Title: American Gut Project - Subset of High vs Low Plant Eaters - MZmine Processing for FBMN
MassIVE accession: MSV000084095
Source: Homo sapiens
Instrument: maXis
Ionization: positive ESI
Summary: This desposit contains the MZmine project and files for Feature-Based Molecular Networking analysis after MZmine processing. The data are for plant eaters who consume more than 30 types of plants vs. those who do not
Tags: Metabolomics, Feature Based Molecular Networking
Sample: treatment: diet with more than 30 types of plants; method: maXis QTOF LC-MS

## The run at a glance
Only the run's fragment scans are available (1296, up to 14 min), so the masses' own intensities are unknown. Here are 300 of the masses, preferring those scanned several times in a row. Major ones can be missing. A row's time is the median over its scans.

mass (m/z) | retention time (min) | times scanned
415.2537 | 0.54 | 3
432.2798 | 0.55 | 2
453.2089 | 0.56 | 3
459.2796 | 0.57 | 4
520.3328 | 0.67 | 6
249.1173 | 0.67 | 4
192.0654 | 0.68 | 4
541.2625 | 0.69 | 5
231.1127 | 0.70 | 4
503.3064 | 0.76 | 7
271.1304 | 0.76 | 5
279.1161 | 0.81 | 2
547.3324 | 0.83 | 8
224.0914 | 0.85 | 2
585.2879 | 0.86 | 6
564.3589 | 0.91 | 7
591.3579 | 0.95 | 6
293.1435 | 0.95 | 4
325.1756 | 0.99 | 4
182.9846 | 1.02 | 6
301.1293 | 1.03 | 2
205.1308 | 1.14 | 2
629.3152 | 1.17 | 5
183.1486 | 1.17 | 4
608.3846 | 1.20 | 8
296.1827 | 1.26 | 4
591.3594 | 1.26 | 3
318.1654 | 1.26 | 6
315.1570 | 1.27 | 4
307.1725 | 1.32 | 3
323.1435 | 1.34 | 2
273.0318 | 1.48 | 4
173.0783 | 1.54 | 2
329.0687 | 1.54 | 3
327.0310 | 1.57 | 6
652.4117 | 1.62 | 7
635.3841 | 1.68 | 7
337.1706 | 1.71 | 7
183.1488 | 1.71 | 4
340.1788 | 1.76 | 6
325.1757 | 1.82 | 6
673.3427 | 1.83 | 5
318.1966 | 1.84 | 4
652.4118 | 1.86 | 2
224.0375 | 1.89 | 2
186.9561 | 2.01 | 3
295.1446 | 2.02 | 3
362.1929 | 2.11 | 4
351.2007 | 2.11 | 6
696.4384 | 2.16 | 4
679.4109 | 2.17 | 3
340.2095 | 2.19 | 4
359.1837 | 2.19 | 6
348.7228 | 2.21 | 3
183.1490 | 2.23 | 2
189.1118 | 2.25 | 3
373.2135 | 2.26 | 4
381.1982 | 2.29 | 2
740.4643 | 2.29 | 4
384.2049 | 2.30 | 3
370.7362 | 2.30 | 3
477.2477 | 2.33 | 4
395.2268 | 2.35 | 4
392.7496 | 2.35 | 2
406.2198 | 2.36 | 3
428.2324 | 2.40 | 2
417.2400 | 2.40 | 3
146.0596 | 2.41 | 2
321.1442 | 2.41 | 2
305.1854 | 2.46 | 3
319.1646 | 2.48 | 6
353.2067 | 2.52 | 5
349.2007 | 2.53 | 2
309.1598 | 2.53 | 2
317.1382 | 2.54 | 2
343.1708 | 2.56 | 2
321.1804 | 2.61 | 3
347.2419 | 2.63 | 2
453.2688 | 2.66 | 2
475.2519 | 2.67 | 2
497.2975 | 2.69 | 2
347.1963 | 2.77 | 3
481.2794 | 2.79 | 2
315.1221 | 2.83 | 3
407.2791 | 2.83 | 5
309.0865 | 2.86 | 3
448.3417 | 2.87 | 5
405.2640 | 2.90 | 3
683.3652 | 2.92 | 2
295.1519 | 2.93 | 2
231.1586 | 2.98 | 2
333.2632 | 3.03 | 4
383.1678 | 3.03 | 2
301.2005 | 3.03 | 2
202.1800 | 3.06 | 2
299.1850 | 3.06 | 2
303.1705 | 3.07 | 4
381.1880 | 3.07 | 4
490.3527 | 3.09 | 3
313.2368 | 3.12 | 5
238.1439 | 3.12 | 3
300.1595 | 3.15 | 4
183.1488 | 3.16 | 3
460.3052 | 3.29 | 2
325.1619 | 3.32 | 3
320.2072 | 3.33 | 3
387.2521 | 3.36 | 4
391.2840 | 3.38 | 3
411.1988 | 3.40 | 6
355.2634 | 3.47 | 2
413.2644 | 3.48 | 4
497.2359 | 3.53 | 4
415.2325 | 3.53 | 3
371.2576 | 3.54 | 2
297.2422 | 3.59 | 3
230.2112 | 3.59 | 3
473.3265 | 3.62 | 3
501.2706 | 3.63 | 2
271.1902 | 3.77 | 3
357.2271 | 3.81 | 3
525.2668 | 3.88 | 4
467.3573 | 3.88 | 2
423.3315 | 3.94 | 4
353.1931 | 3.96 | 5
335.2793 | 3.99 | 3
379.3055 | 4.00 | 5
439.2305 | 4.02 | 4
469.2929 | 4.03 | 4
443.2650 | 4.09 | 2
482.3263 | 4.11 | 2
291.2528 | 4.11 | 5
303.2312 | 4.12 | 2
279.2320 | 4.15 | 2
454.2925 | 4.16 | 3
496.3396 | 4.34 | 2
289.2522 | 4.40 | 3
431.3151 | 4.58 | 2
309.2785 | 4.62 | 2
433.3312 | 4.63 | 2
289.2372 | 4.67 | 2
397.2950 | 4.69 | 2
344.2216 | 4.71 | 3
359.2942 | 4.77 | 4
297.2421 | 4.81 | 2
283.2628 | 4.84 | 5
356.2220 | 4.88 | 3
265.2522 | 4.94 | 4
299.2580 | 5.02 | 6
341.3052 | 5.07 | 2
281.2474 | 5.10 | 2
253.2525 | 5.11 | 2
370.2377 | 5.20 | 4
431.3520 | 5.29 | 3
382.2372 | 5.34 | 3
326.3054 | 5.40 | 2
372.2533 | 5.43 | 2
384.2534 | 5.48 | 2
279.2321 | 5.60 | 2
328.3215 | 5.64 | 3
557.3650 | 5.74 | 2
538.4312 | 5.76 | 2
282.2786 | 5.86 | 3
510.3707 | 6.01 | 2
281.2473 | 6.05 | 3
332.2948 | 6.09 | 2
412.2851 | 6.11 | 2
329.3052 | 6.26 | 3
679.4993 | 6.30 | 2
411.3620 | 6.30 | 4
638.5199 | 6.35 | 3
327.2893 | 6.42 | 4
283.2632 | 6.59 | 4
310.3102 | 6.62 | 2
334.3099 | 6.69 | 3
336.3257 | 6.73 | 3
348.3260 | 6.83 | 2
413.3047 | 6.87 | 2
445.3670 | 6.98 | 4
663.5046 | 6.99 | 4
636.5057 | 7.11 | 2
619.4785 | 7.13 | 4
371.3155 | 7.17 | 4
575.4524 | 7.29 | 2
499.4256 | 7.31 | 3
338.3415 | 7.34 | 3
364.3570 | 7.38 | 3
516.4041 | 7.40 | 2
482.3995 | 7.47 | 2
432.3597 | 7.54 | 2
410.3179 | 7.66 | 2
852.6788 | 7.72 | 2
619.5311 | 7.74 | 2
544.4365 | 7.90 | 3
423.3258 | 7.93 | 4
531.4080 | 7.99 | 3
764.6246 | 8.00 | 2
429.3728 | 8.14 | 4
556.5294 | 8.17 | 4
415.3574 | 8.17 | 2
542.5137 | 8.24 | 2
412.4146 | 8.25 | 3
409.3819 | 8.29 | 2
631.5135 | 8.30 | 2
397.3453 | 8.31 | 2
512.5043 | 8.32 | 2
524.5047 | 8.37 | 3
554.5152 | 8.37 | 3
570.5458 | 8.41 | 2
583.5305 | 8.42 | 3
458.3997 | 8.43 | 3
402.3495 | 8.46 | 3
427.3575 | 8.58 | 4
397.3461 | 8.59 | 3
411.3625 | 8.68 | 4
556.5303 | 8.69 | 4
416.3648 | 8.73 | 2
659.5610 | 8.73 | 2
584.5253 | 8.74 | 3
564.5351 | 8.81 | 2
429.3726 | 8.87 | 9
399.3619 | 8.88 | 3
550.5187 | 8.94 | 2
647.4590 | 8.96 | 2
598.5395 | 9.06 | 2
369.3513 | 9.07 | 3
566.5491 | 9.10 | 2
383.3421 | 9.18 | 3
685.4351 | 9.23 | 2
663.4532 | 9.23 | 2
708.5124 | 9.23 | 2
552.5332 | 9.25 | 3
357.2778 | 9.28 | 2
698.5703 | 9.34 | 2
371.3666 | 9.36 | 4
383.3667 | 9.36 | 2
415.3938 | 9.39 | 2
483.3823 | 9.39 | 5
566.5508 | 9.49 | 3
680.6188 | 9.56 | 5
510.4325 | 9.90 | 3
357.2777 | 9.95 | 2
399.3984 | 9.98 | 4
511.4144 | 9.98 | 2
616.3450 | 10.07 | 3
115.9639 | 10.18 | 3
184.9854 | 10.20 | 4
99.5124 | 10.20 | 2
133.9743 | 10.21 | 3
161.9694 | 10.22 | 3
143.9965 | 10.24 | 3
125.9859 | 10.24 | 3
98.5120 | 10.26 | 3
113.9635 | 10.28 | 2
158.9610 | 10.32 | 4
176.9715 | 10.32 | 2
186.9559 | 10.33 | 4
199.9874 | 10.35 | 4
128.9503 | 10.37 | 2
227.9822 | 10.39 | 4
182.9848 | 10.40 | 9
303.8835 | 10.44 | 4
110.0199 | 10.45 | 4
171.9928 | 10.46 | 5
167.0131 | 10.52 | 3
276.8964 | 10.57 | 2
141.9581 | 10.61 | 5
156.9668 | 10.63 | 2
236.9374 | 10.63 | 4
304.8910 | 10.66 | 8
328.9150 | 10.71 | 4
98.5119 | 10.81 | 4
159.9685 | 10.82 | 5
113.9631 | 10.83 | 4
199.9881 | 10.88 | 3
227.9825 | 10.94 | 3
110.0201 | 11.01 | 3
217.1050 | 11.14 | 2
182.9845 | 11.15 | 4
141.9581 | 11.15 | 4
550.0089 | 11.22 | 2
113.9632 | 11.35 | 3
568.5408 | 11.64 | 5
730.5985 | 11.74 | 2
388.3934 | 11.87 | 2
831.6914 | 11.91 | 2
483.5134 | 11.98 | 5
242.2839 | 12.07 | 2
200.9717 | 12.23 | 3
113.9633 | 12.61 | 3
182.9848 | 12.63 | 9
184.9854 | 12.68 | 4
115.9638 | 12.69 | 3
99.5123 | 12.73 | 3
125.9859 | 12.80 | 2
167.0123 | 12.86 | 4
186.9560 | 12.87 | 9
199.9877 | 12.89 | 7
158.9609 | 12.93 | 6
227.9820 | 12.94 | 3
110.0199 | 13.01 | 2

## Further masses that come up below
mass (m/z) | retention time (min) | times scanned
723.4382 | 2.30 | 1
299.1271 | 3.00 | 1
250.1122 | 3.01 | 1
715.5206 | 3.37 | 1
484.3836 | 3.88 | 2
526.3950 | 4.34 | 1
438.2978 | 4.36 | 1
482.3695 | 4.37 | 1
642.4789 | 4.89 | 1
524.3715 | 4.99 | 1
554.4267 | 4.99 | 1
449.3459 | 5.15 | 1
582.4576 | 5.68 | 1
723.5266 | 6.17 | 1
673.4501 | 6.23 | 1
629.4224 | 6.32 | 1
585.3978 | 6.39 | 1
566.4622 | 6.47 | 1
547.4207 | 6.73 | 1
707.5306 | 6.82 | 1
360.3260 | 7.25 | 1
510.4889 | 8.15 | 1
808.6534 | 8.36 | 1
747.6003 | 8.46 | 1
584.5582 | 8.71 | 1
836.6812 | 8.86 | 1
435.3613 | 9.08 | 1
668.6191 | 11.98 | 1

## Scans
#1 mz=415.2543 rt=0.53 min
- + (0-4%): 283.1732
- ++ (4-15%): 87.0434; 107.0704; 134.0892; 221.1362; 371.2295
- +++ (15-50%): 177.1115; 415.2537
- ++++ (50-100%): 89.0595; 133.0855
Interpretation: [M+H]+ of Nonaethylene glycol (C18H38O10); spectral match. C(COCCOCCOCCOCCOCCO)OCCOCCOCCO. Belongs to Organic oxygen compounds / Organooxygen compounds.
Peak assignments:
  87.0434 C4H7O2+
  89.0595 C4H9O2+
  107.0704 C4H11O3+
  133.0855 C6H13O3+
  177.1115 C8H17O4+
  283.1732 C12H27O7+
  415.2537 precursor

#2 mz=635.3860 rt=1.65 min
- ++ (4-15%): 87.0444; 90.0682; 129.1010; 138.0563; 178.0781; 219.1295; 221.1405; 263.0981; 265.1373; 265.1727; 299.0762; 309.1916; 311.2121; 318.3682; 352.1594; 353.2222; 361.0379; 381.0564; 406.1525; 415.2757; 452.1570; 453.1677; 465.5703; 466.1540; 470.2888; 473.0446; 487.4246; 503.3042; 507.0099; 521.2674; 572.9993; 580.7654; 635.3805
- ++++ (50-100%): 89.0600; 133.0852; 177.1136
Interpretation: [M+H]+ of C28H58O15, probably HO-PEG14-OH, OCCOCCOCCOCCOCCOCCOCCOCCOCCOCCOCCOCCOCCOCCO.
Possible structures for C28H58O15 [M+H]+ (probability):
  HO-PEG14-OH, OCCOCCOCCOCCOCCOCCOCCOCCOCCOCCOCCOCCOCCOCCO 0.83
  other 0.17
Peak assignments:
  87.0444 C4H7O2+
  89.0600 C4H9O2+
  133.0852 C6H13O3+
  299.0762 C13H15O8+
  503.3042 C22H47O12+
  635.3805 precursor

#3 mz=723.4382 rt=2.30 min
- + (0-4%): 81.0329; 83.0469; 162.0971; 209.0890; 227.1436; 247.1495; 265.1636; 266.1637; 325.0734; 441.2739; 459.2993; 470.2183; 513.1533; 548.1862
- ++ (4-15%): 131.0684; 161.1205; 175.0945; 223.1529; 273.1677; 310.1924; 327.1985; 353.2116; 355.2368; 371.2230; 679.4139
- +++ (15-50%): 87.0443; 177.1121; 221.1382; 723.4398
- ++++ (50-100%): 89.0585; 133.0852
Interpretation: [M+H]+ of C32H66O17; best candidate, uncertain: HO-PEG16-OH, OCCOCCOCCOCCOCCOCCOCCOCCOCCOCCOCCOCCOCCOCCOCCOCCO. Class: Organooxygen compounds.
Possible structures for C32H66O17 [M+H]+ (probability):
  HO-PEG16-OH, OCCOCCOCCOCCOCCOCCOCCOCCOCCOCCOCCOCCOCCOCCOCCOCCO 0.67
  other 0.33
Peak assignments:
  87.0443 C4H7O2+
  89.0585 C4H9O2+
  133.0852 C6H13O3+
  177.1121 C8H17O4+
  221.1382 C10H21O5+
  223.1529 C10H23O5+
  273.1677 C14H25O5+
  723.4398 precursor

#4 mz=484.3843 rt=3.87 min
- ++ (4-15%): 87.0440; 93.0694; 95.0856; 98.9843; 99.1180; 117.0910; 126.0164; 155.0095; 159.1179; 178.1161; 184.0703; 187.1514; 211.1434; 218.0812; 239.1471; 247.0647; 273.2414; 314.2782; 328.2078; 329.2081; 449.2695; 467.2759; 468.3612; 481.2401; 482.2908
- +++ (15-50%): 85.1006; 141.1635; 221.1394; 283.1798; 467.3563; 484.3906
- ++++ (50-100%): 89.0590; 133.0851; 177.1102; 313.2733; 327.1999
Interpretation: Tentatively CCCCCCCCCCOCCOCCOCCOCCOCCOCCOCCO or a related isomer (C24H50O8, [M+NH4]+). Class: Organooxygen compounds.
Peak assignments:
  85.1006 C6H13+
  87.0440 C4H7O2+
  89.0590 C4H9O2+
  93.0694 C7H9+
  95.0856 C7H11+
  117.0910 C6H13O2+
  133.0851 C6H13O3+
  141.1635 C10H21+
  221.1394 C13H19NO2+•
  327.1999 C14H31O8+
  467.3563 C24H51O8+ (NH3 lost)

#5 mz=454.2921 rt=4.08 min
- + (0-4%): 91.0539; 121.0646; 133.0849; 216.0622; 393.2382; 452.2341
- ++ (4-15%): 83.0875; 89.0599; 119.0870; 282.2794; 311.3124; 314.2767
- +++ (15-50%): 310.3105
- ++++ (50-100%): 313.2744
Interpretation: Level 3: LPE 16:0 | C21H44NO7P | [M+H]+.
Peak assignments:
  89.0599 C4H9O2+
  282.2794 C18H36NO+
  310.3105 C20H40NO+

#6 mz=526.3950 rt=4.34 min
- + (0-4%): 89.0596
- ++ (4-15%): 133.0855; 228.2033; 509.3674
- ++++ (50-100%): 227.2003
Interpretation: [M+NH4]+ of C26H52O9; probably CCCCCCCCCCCC(=O)OCCOCCOCCOCCOCCOCCOCCO or a near isomer. Class: Fatty Acyls.
Peak assignments:
  133.0855 C6H13O3+
  227.2003 C14H27O2+
  509.3674 C26H53O9+ (NH3 lost)

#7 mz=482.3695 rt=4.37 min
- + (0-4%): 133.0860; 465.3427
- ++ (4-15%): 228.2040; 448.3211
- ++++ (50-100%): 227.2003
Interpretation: [M+NH4]+ of C24H48O8; probably CCCCCCCCCCCC(=O)OCCOCCOCCOCCOCCOCCO or a near isomer. Class: Fatty Acyls.
Peak assignments:
  227.2003 C14H27O2+

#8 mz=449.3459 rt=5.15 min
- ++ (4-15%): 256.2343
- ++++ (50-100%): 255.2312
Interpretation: Tentatively CCCCCCCCCCCCCC(=O)OCCOCCOCCOCCOCCO or a related isomer (C24H48O7, [M+H]+). Class: Fatty Acyls.
Peak assignments:
  255.2312 C16H31O2+

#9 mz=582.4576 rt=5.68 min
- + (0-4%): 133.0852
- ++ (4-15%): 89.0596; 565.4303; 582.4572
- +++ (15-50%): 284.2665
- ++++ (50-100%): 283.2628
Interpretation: [M+NH4]+ of C30H60O9; probably CCCCCCCCCCCCCCCC(=O)OCCOCCOCCOCCOCCOCCOCCO or a near isomer. Class: Fatty Acyls.
Peak assignments:
  89.0596 C4H9O2+
  283.2628 C18H35O2+
  565.4303 C30H61O9+ (NH3 lost)
  582.4572 precursor

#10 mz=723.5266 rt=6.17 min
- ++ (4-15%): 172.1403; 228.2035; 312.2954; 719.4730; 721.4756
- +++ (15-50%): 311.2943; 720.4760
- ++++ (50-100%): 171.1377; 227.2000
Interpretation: Tentatively CCCCCCCCCCCC(=O)OCCOCCOCCOCCOCCOCCOCCOCCOCCOC(=O)CCCCCCC or a related isomer (C38H74O12, [M+H]+).
Peak assignments:
  171.1377 C10H19O2+
  227.2000 C14H27O2+
  311.2943 C20H39O2+

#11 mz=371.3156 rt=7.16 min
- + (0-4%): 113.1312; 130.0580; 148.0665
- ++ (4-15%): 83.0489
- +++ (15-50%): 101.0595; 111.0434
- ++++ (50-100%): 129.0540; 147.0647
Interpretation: Di(2-ethylhexyl) adipate, C22H42O4, [M+H]+, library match (level 2). SMILES CCCCC(CC)COC(=O)CCCCC(=O)OCC(CC)CCCC. (Lipids and lipid-like molecules > Fatty Acyls).
Peak assignments:
  101.0595 C5H9O2+
  111.0434 C6H7O2+
  129.0540 C6H9O3+
  147.0647 C6H11O4+

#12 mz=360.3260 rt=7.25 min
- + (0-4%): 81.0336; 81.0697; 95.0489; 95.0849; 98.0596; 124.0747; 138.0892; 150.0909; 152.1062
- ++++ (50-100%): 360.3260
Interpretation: Likely the lipid FA 20:3 amide of pyrrolidine (C24H41NO, [M+H]+).
Peak assignments:
  81.0336 C5H5O+
  81.0697 C6H9+
  95.0489 C6H7O+
  95.0849 C7H11+
  98.0596 C5H8NO+
  124.0747 C7H10NO+
  150.0909 C9H12NO+
  152.1062 C9H14NO+
  360.3260 precursor

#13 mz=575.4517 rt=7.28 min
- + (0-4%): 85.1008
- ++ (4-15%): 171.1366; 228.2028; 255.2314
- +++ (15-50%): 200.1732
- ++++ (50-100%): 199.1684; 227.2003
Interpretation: [M+H]+ of C32H62O8; probably CCCCCCCCCCCC(=O)OCCOCCOCCOCCOCCOC(=O)CCCCCCCCC or a near isomer. Class: Glycerolipids.
Peak assignments:
  171.1366 C10H19O2+
  199.1684 C12H23O2+
  227.2003 C14H27O2+
  255.2314 C16H31O2+

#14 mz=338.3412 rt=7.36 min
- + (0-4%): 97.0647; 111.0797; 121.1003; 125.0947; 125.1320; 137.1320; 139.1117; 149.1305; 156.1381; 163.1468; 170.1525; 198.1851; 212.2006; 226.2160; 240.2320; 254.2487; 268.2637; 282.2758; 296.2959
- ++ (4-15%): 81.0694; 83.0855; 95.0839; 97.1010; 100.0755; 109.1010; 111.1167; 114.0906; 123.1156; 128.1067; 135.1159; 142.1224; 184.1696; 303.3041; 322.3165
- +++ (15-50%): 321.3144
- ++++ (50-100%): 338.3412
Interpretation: C22H43NO, seen as [M+H]+: FA 22:1 amide. Class: fatty acid amide.
Peak assignments:
  81.0694 C6H9+
  83.0855 C6H11+
  97.0647 C6H9O+
  97.1010 C7H13+
  100.0755 C5H10NO+
  109.1010 C8H13+
  111.0797 C7H11O+
  111.1167 C8H15+
  114.0906 C6H12NO+
  121.1003 C9H13+
  123.1156 C9H15+
  125.1320 C9H17+
  128.1067 C7H14NO+
  135.1159 C10H15+
  137.1320 C10H17+
  139.1117 C9H15O+
  142.1224 C8H16NO+
  156.1381 C9H18NO+
  163.1468 C12H19+
  170.1525 C10H20NO+
  184.1696 C11H22NO+
  198.1851 C12H24NO+
  212.2006 C13H26NO+
  226.2160 C14H28NO+
  240.2320 C15H30NO+ (C7H14 lost)
  268.2637 C17H34NO+ (C5H10 lost)
  303.3041 C22H39+ (H2O + NH3 lost)
  321.3144 C22H41O+ (NH3 lost)
  338.3412 precursor

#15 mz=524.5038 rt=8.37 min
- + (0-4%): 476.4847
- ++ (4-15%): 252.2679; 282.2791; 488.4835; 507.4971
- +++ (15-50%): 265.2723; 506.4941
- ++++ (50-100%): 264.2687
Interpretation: Cer 18:1;O2/15:0, C33H65NO3, [M+H]+; ceramide by its class-specific fragments.
Peak assignments:
  252.2679 C17H34N+
  264.2687 C18H34N+
  282.2791 C18H36NO+

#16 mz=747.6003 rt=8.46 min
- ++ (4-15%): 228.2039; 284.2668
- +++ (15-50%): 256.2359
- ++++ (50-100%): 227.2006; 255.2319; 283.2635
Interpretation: [M+H]+ of C42H82O10; probably CCCCCCCCCCCCCCCC(=O)OCCOCCOCCOCCOCCOCCOCCOC(=O)CCCCCCCCCCC or a near isomer.
Peak assignments:
  227.2006 C14H27O2+
  255.2319 C16H31O2+
  283.2635 C18H35O2+

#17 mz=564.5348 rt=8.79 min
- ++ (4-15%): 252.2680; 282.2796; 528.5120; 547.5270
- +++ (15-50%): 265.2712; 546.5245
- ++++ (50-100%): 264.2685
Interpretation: [M+H]+ of Cer 18:1;O2/18:1, C36H69NO3 (rule-based lipid annotation).
Peak assignments:
  252.2680 C17H34N+
  264.2685 C18H34N+
  528.5120 C36H66NO+ (2 H2O lost)
  546.5245 C36H68NO2+ (H2O lost)

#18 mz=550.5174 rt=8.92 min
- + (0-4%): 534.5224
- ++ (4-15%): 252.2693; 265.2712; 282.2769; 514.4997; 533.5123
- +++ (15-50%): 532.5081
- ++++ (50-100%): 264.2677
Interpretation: Level 3: Cer 18:1;O2/17:1 | C35H67NO3 | [M+H]+.
Peak assignments:
  264.2677 C18H34N+
  532.5081 C35H66NO2+ (H2O lost)

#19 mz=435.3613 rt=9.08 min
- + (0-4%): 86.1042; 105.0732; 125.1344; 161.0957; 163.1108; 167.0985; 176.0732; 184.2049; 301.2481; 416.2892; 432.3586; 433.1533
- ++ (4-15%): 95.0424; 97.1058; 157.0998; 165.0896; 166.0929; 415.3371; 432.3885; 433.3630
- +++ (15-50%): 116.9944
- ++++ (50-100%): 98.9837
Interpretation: [M+H]+ of C24H51O4P; best candidate, uncertain: Tris(2-ethylhexyl)phosphate, CCCCC(CC)COP(=O)(OCC(CC)CCCC)OCC(CC)CCCC. Class: Organic phosphoric acids and derivatives. This scan alone may not settle the call.
Possible structures for C24H51O4P [M+H]+ (probability):
  Tris(2-ethylhexyl)phosphate, CCCCC(CC)COP(=O)(OCC(CC)CCCC)OCC(CC)CCCC 0.50
  trioctyl phosphate, CCCCCCCCOP(=O)(OCCCCCCCC)OCCCCCCCC 0.11
  tris(6-methylheptan-2-yl) phosphate, CC(C)CCCC(C)OP(=O)(OC(C)CCCC(C)C)OC(C)CCCC(C)C 0.05
  trioctan-4-yl phosphate, CCCCC(CCC)OP(=O)(OC(CCC)CCCC)OC(CCC)CCCC 0.03
  tris(5-methylheptyl) phosphate, CCC(C)CCCCOP(=O)(OCCCCC(C)CC)OCCCCC(C)CC 0.03
  other 0.28
Peak assignments:
  98.9837 H4O4P+

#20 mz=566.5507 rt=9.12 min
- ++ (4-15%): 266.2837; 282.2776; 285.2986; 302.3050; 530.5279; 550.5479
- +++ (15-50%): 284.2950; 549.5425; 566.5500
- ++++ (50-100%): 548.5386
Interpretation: A weak lead: Cer 36:1;O2, C36H71NO3, [M+H]+.
Peak assignments:
  266.2837 C18H36N+
  282.2776 C18H36NO+
  284.2950 C18H38NO+
  302.3050 C18H40NO2+
  530.5279 C36H68NO+ (2 H2O lost)
  548.5386 C36H70NO2+ (H2O lost)
  566.5500 precursor

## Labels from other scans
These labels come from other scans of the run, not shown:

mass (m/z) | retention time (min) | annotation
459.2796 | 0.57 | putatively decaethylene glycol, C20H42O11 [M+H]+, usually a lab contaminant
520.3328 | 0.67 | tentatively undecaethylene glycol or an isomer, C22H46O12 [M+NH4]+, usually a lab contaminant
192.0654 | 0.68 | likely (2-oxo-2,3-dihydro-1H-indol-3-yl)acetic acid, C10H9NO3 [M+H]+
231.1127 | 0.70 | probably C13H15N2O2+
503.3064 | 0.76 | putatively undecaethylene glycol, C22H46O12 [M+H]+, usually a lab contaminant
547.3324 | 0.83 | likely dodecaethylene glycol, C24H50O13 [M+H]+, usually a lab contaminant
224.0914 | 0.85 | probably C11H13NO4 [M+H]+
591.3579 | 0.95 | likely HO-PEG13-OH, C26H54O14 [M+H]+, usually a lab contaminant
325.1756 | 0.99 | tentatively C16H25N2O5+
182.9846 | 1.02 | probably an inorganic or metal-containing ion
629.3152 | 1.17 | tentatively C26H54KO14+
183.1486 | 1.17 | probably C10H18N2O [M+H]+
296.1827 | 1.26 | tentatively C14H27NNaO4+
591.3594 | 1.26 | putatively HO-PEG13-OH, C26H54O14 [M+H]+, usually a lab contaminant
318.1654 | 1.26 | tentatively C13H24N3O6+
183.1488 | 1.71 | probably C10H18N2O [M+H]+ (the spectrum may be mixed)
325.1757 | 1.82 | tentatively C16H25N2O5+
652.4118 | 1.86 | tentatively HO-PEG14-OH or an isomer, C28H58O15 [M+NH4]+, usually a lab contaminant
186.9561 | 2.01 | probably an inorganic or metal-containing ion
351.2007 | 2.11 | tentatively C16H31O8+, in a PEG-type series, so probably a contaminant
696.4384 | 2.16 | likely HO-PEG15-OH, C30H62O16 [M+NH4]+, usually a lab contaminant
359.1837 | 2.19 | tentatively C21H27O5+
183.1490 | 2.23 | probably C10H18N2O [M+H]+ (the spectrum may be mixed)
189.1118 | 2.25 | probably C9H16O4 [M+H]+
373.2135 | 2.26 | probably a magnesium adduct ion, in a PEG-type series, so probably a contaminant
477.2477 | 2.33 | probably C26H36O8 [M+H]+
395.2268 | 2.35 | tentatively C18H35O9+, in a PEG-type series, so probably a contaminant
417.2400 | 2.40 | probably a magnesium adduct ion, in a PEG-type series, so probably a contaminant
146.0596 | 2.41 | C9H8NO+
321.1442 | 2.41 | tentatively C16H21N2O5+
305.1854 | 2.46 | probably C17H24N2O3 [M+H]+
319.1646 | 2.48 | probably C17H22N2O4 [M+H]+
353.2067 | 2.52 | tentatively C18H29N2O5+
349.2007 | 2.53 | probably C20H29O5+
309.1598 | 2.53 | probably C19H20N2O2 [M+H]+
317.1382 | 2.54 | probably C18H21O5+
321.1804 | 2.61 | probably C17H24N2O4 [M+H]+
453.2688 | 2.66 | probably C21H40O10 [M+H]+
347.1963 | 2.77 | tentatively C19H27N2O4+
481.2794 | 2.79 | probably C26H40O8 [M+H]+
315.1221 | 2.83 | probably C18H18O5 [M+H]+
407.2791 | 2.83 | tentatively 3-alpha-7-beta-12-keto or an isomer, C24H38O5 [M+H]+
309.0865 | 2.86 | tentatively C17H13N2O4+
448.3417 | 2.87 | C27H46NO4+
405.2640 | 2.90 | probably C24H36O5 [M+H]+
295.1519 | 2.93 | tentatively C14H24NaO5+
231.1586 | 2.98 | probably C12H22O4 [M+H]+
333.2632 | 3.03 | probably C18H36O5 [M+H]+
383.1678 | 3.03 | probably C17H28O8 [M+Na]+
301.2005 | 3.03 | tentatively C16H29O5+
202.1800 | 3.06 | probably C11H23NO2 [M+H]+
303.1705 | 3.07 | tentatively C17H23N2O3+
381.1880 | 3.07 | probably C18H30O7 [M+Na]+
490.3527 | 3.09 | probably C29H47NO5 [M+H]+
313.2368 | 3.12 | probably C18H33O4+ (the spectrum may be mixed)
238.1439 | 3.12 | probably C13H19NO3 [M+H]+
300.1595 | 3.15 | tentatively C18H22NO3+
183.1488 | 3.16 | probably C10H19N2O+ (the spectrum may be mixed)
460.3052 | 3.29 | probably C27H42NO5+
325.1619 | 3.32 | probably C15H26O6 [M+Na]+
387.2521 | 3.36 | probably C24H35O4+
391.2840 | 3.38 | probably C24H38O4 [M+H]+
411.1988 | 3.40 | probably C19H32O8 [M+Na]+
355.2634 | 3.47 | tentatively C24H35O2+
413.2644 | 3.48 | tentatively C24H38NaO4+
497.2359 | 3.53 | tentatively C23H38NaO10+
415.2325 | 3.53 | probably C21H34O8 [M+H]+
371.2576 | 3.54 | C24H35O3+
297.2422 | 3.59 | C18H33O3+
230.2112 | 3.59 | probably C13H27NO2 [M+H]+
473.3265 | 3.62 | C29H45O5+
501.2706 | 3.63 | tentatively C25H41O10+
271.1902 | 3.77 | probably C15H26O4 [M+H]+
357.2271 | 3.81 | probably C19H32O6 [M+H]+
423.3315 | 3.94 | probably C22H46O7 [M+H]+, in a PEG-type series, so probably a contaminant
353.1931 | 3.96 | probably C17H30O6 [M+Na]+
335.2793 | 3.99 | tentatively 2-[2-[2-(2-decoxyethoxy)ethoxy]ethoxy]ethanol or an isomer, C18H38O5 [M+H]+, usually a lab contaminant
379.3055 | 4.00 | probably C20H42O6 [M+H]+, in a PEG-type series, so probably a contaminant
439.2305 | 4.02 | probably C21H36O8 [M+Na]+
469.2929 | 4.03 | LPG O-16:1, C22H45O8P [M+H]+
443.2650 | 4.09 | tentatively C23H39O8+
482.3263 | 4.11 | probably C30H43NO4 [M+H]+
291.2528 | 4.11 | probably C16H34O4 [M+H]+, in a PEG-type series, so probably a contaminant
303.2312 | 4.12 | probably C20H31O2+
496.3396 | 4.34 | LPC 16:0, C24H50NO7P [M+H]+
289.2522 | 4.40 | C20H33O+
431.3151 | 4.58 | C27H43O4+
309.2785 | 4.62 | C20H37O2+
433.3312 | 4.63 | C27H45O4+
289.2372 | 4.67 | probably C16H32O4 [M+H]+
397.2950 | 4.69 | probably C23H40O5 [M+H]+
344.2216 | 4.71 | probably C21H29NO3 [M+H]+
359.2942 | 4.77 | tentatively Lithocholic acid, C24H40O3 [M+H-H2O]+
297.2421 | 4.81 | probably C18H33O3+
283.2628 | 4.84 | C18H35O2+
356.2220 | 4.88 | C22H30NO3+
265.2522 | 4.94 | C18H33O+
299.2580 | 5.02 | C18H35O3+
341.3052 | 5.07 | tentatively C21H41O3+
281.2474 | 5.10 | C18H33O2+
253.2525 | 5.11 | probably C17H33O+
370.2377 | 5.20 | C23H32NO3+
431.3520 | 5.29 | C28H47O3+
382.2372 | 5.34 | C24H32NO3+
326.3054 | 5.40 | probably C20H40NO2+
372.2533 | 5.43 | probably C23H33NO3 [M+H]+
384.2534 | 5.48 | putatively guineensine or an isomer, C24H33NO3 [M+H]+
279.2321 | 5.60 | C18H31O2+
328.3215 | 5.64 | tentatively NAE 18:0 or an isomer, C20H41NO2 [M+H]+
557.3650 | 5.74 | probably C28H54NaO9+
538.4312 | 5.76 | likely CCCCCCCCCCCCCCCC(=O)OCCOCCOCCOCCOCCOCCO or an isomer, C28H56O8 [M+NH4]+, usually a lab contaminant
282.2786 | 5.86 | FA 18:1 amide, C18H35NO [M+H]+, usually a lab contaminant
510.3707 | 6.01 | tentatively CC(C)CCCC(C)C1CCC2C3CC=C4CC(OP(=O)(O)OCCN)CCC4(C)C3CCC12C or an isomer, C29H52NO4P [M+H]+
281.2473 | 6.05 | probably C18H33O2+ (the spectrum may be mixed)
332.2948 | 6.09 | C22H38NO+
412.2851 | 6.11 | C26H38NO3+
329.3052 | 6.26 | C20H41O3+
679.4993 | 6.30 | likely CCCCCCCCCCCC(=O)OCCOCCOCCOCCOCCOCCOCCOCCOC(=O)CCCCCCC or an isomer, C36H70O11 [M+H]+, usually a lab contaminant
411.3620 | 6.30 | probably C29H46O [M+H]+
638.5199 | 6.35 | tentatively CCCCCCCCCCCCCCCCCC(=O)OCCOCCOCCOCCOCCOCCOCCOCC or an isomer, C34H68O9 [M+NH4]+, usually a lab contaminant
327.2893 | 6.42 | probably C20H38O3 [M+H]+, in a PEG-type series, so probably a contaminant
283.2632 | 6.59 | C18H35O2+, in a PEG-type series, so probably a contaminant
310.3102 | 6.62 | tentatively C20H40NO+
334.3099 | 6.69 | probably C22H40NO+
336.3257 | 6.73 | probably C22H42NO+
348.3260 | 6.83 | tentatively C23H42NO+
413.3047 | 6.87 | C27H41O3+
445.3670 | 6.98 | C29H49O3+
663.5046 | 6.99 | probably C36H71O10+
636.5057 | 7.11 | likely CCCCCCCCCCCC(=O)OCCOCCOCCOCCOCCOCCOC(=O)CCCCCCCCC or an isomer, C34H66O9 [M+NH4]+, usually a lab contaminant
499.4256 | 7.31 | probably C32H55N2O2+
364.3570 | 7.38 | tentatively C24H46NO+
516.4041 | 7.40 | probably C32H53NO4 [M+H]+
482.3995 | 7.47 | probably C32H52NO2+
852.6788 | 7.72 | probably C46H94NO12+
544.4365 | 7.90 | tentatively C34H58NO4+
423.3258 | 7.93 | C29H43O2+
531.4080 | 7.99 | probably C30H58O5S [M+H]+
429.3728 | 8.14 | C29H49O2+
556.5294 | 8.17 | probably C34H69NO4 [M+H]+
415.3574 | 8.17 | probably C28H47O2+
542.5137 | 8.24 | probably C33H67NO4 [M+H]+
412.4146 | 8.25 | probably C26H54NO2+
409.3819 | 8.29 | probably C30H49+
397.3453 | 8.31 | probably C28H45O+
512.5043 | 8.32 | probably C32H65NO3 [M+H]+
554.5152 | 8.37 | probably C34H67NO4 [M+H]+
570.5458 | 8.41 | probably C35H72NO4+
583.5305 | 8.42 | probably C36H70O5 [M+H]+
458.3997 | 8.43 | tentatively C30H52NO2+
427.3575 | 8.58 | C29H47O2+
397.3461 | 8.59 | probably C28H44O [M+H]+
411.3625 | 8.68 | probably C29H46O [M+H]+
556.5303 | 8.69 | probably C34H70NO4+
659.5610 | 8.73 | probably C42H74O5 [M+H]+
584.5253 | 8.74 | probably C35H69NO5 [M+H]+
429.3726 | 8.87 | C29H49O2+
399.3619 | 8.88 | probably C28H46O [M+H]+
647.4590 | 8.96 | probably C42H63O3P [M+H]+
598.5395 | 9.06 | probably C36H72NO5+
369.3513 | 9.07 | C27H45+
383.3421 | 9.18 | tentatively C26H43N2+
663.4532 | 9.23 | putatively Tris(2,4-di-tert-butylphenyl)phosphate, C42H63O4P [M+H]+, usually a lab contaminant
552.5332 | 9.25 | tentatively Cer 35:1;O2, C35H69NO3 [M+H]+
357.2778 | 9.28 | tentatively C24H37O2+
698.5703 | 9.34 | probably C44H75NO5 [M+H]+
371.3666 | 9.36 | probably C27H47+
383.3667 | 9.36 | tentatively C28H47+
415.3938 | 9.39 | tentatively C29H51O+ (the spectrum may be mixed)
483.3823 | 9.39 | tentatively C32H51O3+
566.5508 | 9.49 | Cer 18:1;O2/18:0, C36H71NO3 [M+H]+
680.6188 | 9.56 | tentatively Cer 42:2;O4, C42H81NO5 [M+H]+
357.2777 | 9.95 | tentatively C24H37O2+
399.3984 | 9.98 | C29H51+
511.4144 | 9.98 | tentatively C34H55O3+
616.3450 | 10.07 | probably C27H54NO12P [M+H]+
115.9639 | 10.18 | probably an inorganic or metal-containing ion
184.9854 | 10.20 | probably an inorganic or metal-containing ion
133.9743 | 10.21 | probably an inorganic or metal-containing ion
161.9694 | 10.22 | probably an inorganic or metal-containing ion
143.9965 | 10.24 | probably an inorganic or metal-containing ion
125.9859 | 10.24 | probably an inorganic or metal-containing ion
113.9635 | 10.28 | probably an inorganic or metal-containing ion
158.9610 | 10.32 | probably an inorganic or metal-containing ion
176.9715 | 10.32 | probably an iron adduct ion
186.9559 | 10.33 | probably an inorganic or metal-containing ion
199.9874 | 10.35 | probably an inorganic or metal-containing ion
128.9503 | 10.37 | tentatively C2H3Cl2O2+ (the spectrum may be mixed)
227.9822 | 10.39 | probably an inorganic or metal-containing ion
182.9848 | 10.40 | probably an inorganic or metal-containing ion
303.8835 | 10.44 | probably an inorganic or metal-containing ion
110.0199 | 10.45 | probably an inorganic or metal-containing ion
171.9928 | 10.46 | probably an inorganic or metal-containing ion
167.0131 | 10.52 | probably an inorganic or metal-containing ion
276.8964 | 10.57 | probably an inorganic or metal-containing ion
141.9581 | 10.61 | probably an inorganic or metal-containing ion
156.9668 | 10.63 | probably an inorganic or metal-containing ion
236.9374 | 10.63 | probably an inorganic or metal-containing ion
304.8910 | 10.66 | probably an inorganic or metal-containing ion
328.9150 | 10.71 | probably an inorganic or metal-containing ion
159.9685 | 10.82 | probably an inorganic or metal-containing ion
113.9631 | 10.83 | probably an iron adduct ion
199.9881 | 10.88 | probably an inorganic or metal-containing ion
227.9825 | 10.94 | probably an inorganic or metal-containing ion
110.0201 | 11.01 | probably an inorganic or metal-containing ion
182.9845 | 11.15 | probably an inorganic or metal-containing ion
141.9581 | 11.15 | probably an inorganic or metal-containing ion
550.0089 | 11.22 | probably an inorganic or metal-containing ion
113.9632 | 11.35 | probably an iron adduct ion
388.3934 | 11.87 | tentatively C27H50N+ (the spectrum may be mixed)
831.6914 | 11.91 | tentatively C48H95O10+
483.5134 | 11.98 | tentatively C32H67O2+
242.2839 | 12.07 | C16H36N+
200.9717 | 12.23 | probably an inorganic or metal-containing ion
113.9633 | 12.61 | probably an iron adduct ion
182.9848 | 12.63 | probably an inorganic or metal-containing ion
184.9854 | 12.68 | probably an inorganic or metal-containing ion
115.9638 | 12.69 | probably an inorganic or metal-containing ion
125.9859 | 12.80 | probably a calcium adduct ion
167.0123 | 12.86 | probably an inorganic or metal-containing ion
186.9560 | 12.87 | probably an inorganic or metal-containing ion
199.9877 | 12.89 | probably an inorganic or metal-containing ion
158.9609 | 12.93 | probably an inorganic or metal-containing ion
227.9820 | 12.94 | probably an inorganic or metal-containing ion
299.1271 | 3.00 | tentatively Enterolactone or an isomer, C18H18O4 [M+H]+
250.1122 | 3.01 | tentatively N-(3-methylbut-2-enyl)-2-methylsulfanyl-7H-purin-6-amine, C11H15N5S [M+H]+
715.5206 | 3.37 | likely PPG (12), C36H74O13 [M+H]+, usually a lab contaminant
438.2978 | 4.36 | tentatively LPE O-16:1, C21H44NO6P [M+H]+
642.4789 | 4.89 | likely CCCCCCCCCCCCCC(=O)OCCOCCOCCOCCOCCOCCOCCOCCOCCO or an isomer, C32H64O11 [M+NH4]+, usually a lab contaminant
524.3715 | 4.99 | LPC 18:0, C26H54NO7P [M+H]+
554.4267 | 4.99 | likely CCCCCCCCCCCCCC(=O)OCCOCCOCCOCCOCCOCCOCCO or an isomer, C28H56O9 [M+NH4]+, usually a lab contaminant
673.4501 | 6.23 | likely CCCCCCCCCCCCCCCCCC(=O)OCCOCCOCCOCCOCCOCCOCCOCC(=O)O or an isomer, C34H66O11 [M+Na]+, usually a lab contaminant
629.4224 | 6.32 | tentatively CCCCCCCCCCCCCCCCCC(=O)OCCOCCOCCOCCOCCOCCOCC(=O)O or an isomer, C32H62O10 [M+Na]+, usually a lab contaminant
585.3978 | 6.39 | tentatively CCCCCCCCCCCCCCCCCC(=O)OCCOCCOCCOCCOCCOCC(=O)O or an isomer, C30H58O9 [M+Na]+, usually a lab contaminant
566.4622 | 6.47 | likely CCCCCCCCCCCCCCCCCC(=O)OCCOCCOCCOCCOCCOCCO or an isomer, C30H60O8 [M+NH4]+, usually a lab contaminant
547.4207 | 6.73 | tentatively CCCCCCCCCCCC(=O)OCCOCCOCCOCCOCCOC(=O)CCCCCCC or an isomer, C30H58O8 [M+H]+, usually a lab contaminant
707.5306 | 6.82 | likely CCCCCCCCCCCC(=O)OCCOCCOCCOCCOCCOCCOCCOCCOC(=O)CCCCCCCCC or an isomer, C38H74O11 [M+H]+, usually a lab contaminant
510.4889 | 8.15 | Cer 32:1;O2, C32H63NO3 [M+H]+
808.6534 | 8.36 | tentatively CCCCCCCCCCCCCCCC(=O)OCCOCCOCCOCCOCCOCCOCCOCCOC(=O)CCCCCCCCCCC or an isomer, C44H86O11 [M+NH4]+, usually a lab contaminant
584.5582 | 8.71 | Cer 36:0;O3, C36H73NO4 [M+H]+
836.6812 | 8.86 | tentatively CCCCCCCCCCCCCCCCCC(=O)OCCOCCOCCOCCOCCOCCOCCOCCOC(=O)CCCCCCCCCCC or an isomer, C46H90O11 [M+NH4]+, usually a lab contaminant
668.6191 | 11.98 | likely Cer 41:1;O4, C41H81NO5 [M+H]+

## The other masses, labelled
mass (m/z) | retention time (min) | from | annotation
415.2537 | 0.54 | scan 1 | putatively Nonaethylene glycol, C18H38O10 [M+H]+, usually a lab contaminant
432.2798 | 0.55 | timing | probably [M+NH4]+ of the molecule that gives 415.2537 (putatively Nonaethylene glycol), usually a lab contaminant
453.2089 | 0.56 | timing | probably [M+K]+ of the molecule that gives 415.2537 (putatively Nonaethylene glycol), usually a lab contaminant
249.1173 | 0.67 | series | probably a PEG-type polymer or detergent, in a series 44.026 Da apart in neutral mass
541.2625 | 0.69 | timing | probably [M+K]+ of the molecule that gives 503.3064 (putatively undecaethylene glycol), usually a lab contaminant
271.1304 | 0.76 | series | probably a PEG-type polymer or detergent, in a series 44.026 Da apart in neutral mass
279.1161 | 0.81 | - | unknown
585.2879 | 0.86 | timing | probably [M+K]+ of the molecule that gives 547.3324 (likely dodecaethylene glycol), usually a lab contaminant
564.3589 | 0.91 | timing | probably [M+NH4]+ of the molecule that gives 547.3324 (likely dodecaethylene glycol), usually a lab contaminant
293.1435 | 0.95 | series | probably a PEG-type polymer or detergent, in a series 44.026 Da apart in neutral mass
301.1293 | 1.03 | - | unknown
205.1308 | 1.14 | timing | probably [M+Na]+ of the molecule that gives 183.1486 (C10H18N2O)
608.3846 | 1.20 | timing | probably [M+NH4]+ of the molecule that gives 591.3594 (putatively HO-PEG13-OH), usually a lab contaminant
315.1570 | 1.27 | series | probably a PEG-type polymer or detergent, in a series 44.026 Da apart in neutral mass
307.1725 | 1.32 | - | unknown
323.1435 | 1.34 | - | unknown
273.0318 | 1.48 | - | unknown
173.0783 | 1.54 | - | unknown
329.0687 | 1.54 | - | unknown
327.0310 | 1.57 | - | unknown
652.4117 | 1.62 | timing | probably [M+NH4]+ of the molecule that gives 635.3841 (likely HO-PEG14-OH), usually a lab contaminant
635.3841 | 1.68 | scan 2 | likely HO-PEG14-OH, C28H58O15 [M+H]+, usually a lab contaminant
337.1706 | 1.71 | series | probably a PEG-type polymer or detergent, in a series 44.026 Da apart in neutral mass
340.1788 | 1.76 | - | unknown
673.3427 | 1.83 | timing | probably [M+K]+ of the molecule that gives 652.4118 (tentatively HO-PEG14-OH or an isomer), usually a lab contaminant
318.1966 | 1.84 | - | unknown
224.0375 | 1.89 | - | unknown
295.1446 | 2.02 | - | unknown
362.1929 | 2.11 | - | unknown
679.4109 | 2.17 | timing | probably [M+H]+ of the molecule that gives 696.4384 (likely HO-PEG15-OH), usually a lab contaminant
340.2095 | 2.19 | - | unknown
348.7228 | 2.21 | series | probably a PEG-type polymer or detergent, in a series 44.026 Da apart in neutral mass
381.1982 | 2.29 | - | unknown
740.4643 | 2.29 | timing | probably [M+NH4]+ of the molecule that gives 723.4382 (tentatively HO-PEG16-OH), usually a lab contaminant
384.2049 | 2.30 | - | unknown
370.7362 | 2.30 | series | probably a PEG-type polymer or detergent, in a series 44.026 Da apart in neutral mass
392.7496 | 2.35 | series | probably a PEG-type polymer or detergent, in a series 44.026 Da apart in neutral mass
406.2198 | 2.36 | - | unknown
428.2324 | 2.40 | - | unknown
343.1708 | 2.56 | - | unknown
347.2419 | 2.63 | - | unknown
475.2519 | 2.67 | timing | probably [M+Na]+ of the molecule that gives 453.2688 (C21H40O10)
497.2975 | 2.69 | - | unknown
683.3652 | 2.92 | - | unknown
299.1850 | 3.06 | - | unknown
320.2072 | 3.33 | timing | probably [M+NH4]+ of the molecule that gives 325.1619 (C15H26O6)
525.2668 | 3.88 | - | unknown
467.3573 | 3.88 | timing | probably [M+H]+ of the molecule that gives 484.3836 (tentatively CCCCCCCCCCOCCOCCOCCOCCOCCOCCOCCO or an isomer), usually a lab contaminant
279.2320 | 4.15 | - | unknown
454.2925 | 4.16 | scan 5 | LPE 16:0, C21H44NO7P [M+H]+
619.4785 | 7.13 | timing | probably [M+H]+ of the molecule that gives 636.5057 (C34H66O9), usually a lab contaminant
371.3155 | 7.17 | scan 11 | putatively Di(2-ethylhexyl) adipate, C22H42O4 [M+H]+, usually a lab contaminant
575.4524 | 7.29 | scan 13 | likely CCCCCCCCCCCC(=O)OCCOCCOCCOCCOCCOC(=O)CCCCCCCCC or an isomer, C32H62O8 [M+H]+, usually a lab contaminant
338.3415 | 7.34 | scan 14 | putatively FA 22:1 amide, C22H43NO [M+H]+, usually a lab contaminant
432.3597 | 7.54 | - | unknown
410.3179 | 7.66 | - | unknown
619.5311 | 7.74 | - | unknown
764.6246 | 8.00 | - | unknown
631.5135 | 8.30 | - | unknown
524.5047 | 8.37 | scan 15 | Cer 18:1;O2/15:0, C33H65NO3 [M+H]+
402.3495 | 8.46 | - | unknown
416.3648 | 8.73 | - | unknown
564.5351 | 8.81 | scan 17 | Cer 18:1;O2/18:1, C36H69NO3 [M+H]+
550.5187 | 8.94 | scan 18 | Cer 18:1;O2/17:1, C35H67NO3 [M+H]+
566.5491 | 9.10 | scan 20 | tentatively Cer 36:1;O2, C36H71NO3 [M+H]+
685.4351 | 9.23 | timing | probably [M+Na]+ of the molecule that gives 663.4532 (putatively Tris(2,4-di-tert-butylphenyl)phosphate), usually a lab contaminant
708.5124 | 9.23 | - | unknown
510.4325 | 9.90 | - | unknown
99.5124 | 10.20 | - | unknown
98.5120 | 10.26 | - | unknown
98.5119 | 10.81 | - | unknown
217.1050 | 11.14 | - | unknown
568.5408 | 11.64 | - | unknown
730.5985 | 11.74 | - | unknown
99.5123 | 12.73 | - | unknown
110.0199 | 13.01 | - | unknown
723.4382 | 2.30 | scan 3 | tentatively HO-PEG16-OH, C32H66O17 [M+H]+, usually a lab contaminant
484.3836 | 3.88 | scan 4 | tentatively CCCCCCCCCCOCCOCCOCCOCCOCCOCCOCCO or an isomer, C24H50O8 [M+NH4]+, usually a lab contaminant
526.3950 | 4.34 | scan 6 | likely CCCCCCCCCCCC(=O)OCCOCCOCCOCCOCCOCCOCCO or an isomer, C26H52O9 [M+NH4]+, usually a lab contaminant
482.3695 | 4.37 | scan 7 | likely CCCCCCCCCCCC(=O)OCCOCCOCCOCCOCCOCCO or an isomer, C24H48O8 [M+NH4]+, usually a lab contaminant
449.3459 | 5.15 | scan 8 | tentatively CCCCCCCCCCCCCC(=O)OCCOCCOCCOCCOCCO or an isomer, C24H48O7 [M+H]+, usually a lab contaminant
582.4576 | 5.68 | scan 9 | likely CCCCCCCCCCCCCCCC(=O)OCCOCCOCCOCCOCCOCCOCCO or an isomer, C30H60O9 [M+NH4]+, usually a lab contaminant
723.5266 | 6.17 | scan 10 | tentatively CCCCCCCCCCCC(=O)OCCOCCOCCOCCOCCOCCOCCOCCOCCOC(=O)CCCCCCC or an isomer, C38H74O12 [M+H]+, usually a lab contaminant
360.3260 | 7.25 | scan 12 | likely FA 20:3 amide of pyrrolidine, C24H41NO [M+H]+
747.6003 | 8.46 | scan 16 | likely CCCCCCCCCCCCCCCC(=O)OCCOCCOCCOCCOCCOCCOCCOC(=O)CCCCCCCCCCC or an isomer, C42H82O10 [M+H]+, usually a lab contaminant
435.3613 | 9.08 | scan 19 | tentatively Tris(2-ethylhexyl)phosphate, C24H51O4P [M+H]+, usually a lab contaminant

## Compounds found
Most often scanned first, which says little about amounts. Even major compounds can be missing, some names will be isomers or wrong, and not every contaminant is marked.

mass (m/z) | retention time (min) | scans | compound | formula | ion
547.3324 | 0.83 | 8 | likely dodecaethylene glycol, usually a lab contaminant | C24H50O13 | [M+H]+
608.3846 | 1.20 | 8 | putatively HO-PEG13-OH, usually a lab contaminant | C26H54O14 | probably [M+NH4]+
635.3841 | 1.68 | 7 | likely HO-PEG14-OH, usually a lab contaminant | C28H58O15 | [M+H]+
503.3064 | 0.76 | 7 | putatively undecaethylene glycol, usually a lab contaminant | C22H46O12 | [M+H]+
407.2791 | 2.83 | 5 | tentatively 3-alpha-7-beta-12-keto or an isomer | C24H38O5 | [M+H]+
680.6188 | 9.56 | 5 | tentatively Cer 42:2;O4 | C42H81NO5 | [M+H]+
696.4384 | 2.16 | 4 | likely HO-PEG15-OH, usually a lab contaminant | C30H62O16 | [M+NH4]+
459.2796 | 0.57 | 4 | putatively decaethylene glycol, usually a lab contaminant | C20H42O11 | [M+H]+
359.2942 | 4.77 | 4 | tentatively Lithocholic acid | C24H40O3 | [M+H-H2O]+
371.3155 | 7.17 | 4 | putatively Di(2-ethylhexyl) adipate, usually a lab contaminant | C22H42O4 | [M+H]+
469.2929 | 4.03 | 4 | LPG O-16:1 | C22H45O8P | [M+H]+
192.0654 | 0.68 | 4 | likely (2-oxo-2,3-dihydro-1H-indol-3-yl)acetic acid | C10H9NO3 | [M+H]+
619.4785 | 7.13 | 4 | likely CCCCCCCCCCCC(=O)OCCOCCOCCOCCOCCOCCOC(=O)CCCCCCCCC or an isomer, usually a lab contaminant | C34H66O9 | probably [M+H]+
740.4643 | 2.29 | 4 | tentatively HO-PEG16-OH, usually a lab contaminant | C32H66O17 | probably [M+NH4]+
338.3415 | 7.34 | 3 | putatively FA 22:1 amide, usually a lab contaminant | C22H43NO | [M+H]+
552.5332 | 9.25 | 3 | tentatively Cer 35:1;O2 | C35H69NO3 | [M+H]+
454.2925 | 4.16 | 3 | LPE 16:0 | C21H44NO7P | [M+H]+
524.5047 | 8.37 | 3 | Cer 18:1;O2/15:0 | C33H65NO3 | [M+H]+
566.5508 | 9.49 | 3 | Cer 18:1;O2/18:0 | C36H71NO3 | [M+H]+
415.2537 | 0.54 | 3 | putatively Nonaethylene glycol, usually a lab contaminant | C18H38O10 | [M+H]+
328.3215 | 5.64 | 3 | tentatively NAE 18:0 or an isomer | C20H41NO2 | [M+H]+
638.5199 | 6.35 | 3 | tentatively CCCCCCCCCCCCCCCCCC(=O)OCCOCCOCCOCCOCCOCCOCCOCC or an isomer, usually a lab contaminant | C34H68O9 | [M+NH4]+
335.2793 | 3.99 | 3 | tentatively 2-[2-[2-(2-decoxyethoxy)ethoxy]ethoxy]ethanol or an isomer, usually a lab contaminant | C18H38O5 | [M+H]+
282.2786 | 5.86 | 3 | FA 18:1 amide, usually a lab contaminant | C18H35NO | [M+H]+
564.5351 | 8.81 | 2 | Cer 18:1;O2/18:1 | C36H69NO3 | [M+H]+
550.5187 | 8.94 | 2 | Cer 18:1;O2/17:1 | C35H67NO3 | [M+H]+
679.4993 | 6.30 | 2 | likely CCCCCCCCCCCC(=O)OCCOCCOCCOCCOCCOCCOCCOCCOC(=O)CCCCCCC or an isomer, usually a lab contaminant | C36H70O11 | [M+H]+
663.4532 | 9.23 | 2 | putatively Tris(2,4-di-tert-butylphenyl)phosphate, usually a lab contaminant | C42H63O4P | [M+H]+
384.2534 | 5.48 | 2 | putatively guineensine or an isomer | C24H33NO3 | [M+H]+
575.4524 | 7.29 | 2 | likely CCCCCCCCCCCC(=O)OCCOCCOCCOCCOCCOC(=O)CCCCCCCCC or an isomer, usually a lab contaminant | C32H62O8 | [M+H]+
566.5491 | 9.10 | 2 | tentatively Cer 36:1;O2 | C36H71NO3 | [M+H]+
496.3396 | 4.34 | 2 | LPC 16:0 | C24H50NO7P | [M+H]+
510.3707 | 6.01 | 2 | tentatively CC(C)CCCC(C)C1CCC2C3CC=C4CC(OP(=O)(O)OCCN)CCC4(C)C3CCC12C or an isomer | C29H52NO4P | [M+H]+
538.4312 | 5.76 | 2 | likely CCCCCCCCCCCCCCCC(=O)OCCOCCOCCOCCOCCOCCO or an isomer, usually a lab contaminant | C28H56O8 | [M+NH4]+
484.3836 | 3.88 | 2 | tentatively CCCCCCCCCCOCCOCCOCCOCCOCCOCCOCCO or an isomer, usually a lab contaminant | C24H50O8 | [M+NH4]+
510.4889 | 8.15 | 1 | Cer 32:1;O2 | C32H63NO3 | [M+H]+
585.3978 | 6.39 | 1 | tentatively CCCCCCCCCCCCCCCCCC(=O)OCCOCCOCCOCCOCCOCC(=O)O or an isomer, usually a lab contaminant | C30H58O9 | [M+Na]+
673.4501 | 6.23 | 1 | likely CCCCCCCCCCCCCCCCCC(=O)OCCOCCOCCOCCOCCOCCOCCOCC(=O)O or an isomer, usually a lab contaminant | C34H66O11 | [M+Na]+
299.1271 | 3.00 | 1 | tentatively Enterolactone or an isomer | C18H18O4 | [M+H]+
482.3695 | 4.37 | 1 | likely CCCCCCCCCCCC(=O)OCCOCCOCCOCCOCCOCCO or an isomer, usually a lab contaminant | C24H48O8 | [M+NH4]+
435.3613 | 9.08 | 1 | tentatively Tris(2-ethylhexyl)phosphate, usually a lab contaminant | C24H51O4P | [M+H]+
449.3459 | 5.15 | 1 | tentatively CCCCCCCCCCCCCC(=O)OCCOCCOCCOCCOCCO or an isomer, usually a lab contaminant | C24H48O7 | [M+H]+
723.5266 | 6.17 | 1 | tentatively CCCCCCCCCCCC(=O)OCCOCCOCCOCCOCCOCCOCCOCCOCCOC(=O)CCCCCCC or an isomer, usually a lab contaminant | C38H74O12 | [M+H]+
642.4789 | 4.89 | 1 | likely CCCCCCCCCCCCCC(=O)OCCOCCOCCOCCOCCOCCOCCOCCOCCO or an isomer, usually a lab contaminant | C32H64O11 | [M+NH4]+
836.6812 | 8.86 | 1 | tentatively CCCCCCCCCCCCCCCCCC(=O)OCCOCCOCCOCCOCCOCCOCCOCCOC(=O)CCCCCCCCCCC or an isomer, usually a lab contaminant | C46H90O11 | [M+NH4]+
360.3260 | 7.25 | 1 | likely FA 20:3 amide of pyrrolidine | C24H41NO | [M+H]+
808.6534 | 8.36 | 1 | tentatively CCCCCCCCCCCCCCCC(=O)OCCOCCOCCOCCOCCOCCOCCOCCOC(=O)CCCCCCCCCCC or an isomer, usually a lab contaminant | C44H86O11 | [M+NH4]+
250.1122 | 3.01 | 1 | tentatively N-(3-methylbut-2-enyl)-2-methylsulfanyl-7H-purin-6-amine | C11H15N5S | [M+H]+
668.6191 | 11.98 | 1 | likely Cer 41:1;O4 | C41H81NO5 | [M+H]+
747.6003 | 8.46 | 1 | likely CCCCCCCCCCCCCCCC(=O)OCCOCCOCCOCCOCCOCCOCCOC(=O)CCCCCCCCCCC or an isomer, usually a lab contaminant | C42H82O10 | [M+H]+
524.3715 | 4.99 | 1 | LPC 18:0 | C26H54NO7P | [M+H]+
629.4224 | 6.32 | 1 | tentatively CCCCCCCCCCCCCCCCCC(=O)OCCOCCOCCOCCOCCOCCOCC(=O)O or an isomer, usually a lab contaminant | C32H62O10 | [M+Na]+
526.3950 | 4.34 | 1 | likely CCCCCCCCCCCC(=O)OCCOCCOCCOCCOCCOCCOCCO or an isomer, usually a lab contaminant | C26H52O9 | [M+NH4]+
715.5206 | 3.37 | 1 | likely PPG (12), usually a lab contaminant | C36H74O13 | [M+H]+
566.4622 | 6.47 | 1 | likely CCCCCCCCCCCCCCCCCC(=O)OCCOCCOCCOCCOCCOCCO or an isomer, usually a lab contaminant | C30H60O8 | [M+NH4]+
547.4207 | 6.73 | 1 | tentatively CCCCCCCCCCCC(=O)OCCOCCOCCOCCOCCOC(=O)CCCCCCC or an isomer, usually a lab contaminant | C30H58O8 | [M+H]+
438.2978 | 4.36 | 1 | tentatively LPE O-16:1 | C21H44NO6P | [M+H]+
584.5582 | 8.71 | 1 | Cer 36:0;O3 | C36H73NO4 | [M+H]+
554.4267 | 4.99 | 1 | likely CCCCCCCCCCCCCC(=O)OCCOCCOCCOCCOCCOCCOCCO or an isomer, usually a lab contaminant | C28H56O9 | [M+NH4]+
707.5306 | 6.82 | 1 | likely CCCCCCCCCCCC(=O)OCCOCCOCCOCCOCCOCCOCCOCCOC(=O)CCCCCCCCC or an isomer, usually a lab contaminant | C38H74O11 | [M+H]+
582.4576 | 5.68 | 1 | likely CCCCCCCCCCCCCCCC(=O)OCCOCCOCCOCCOCCOCCOCCO or an isomer, usually a lab contaminant | C30H60O9 | [M+NH4]+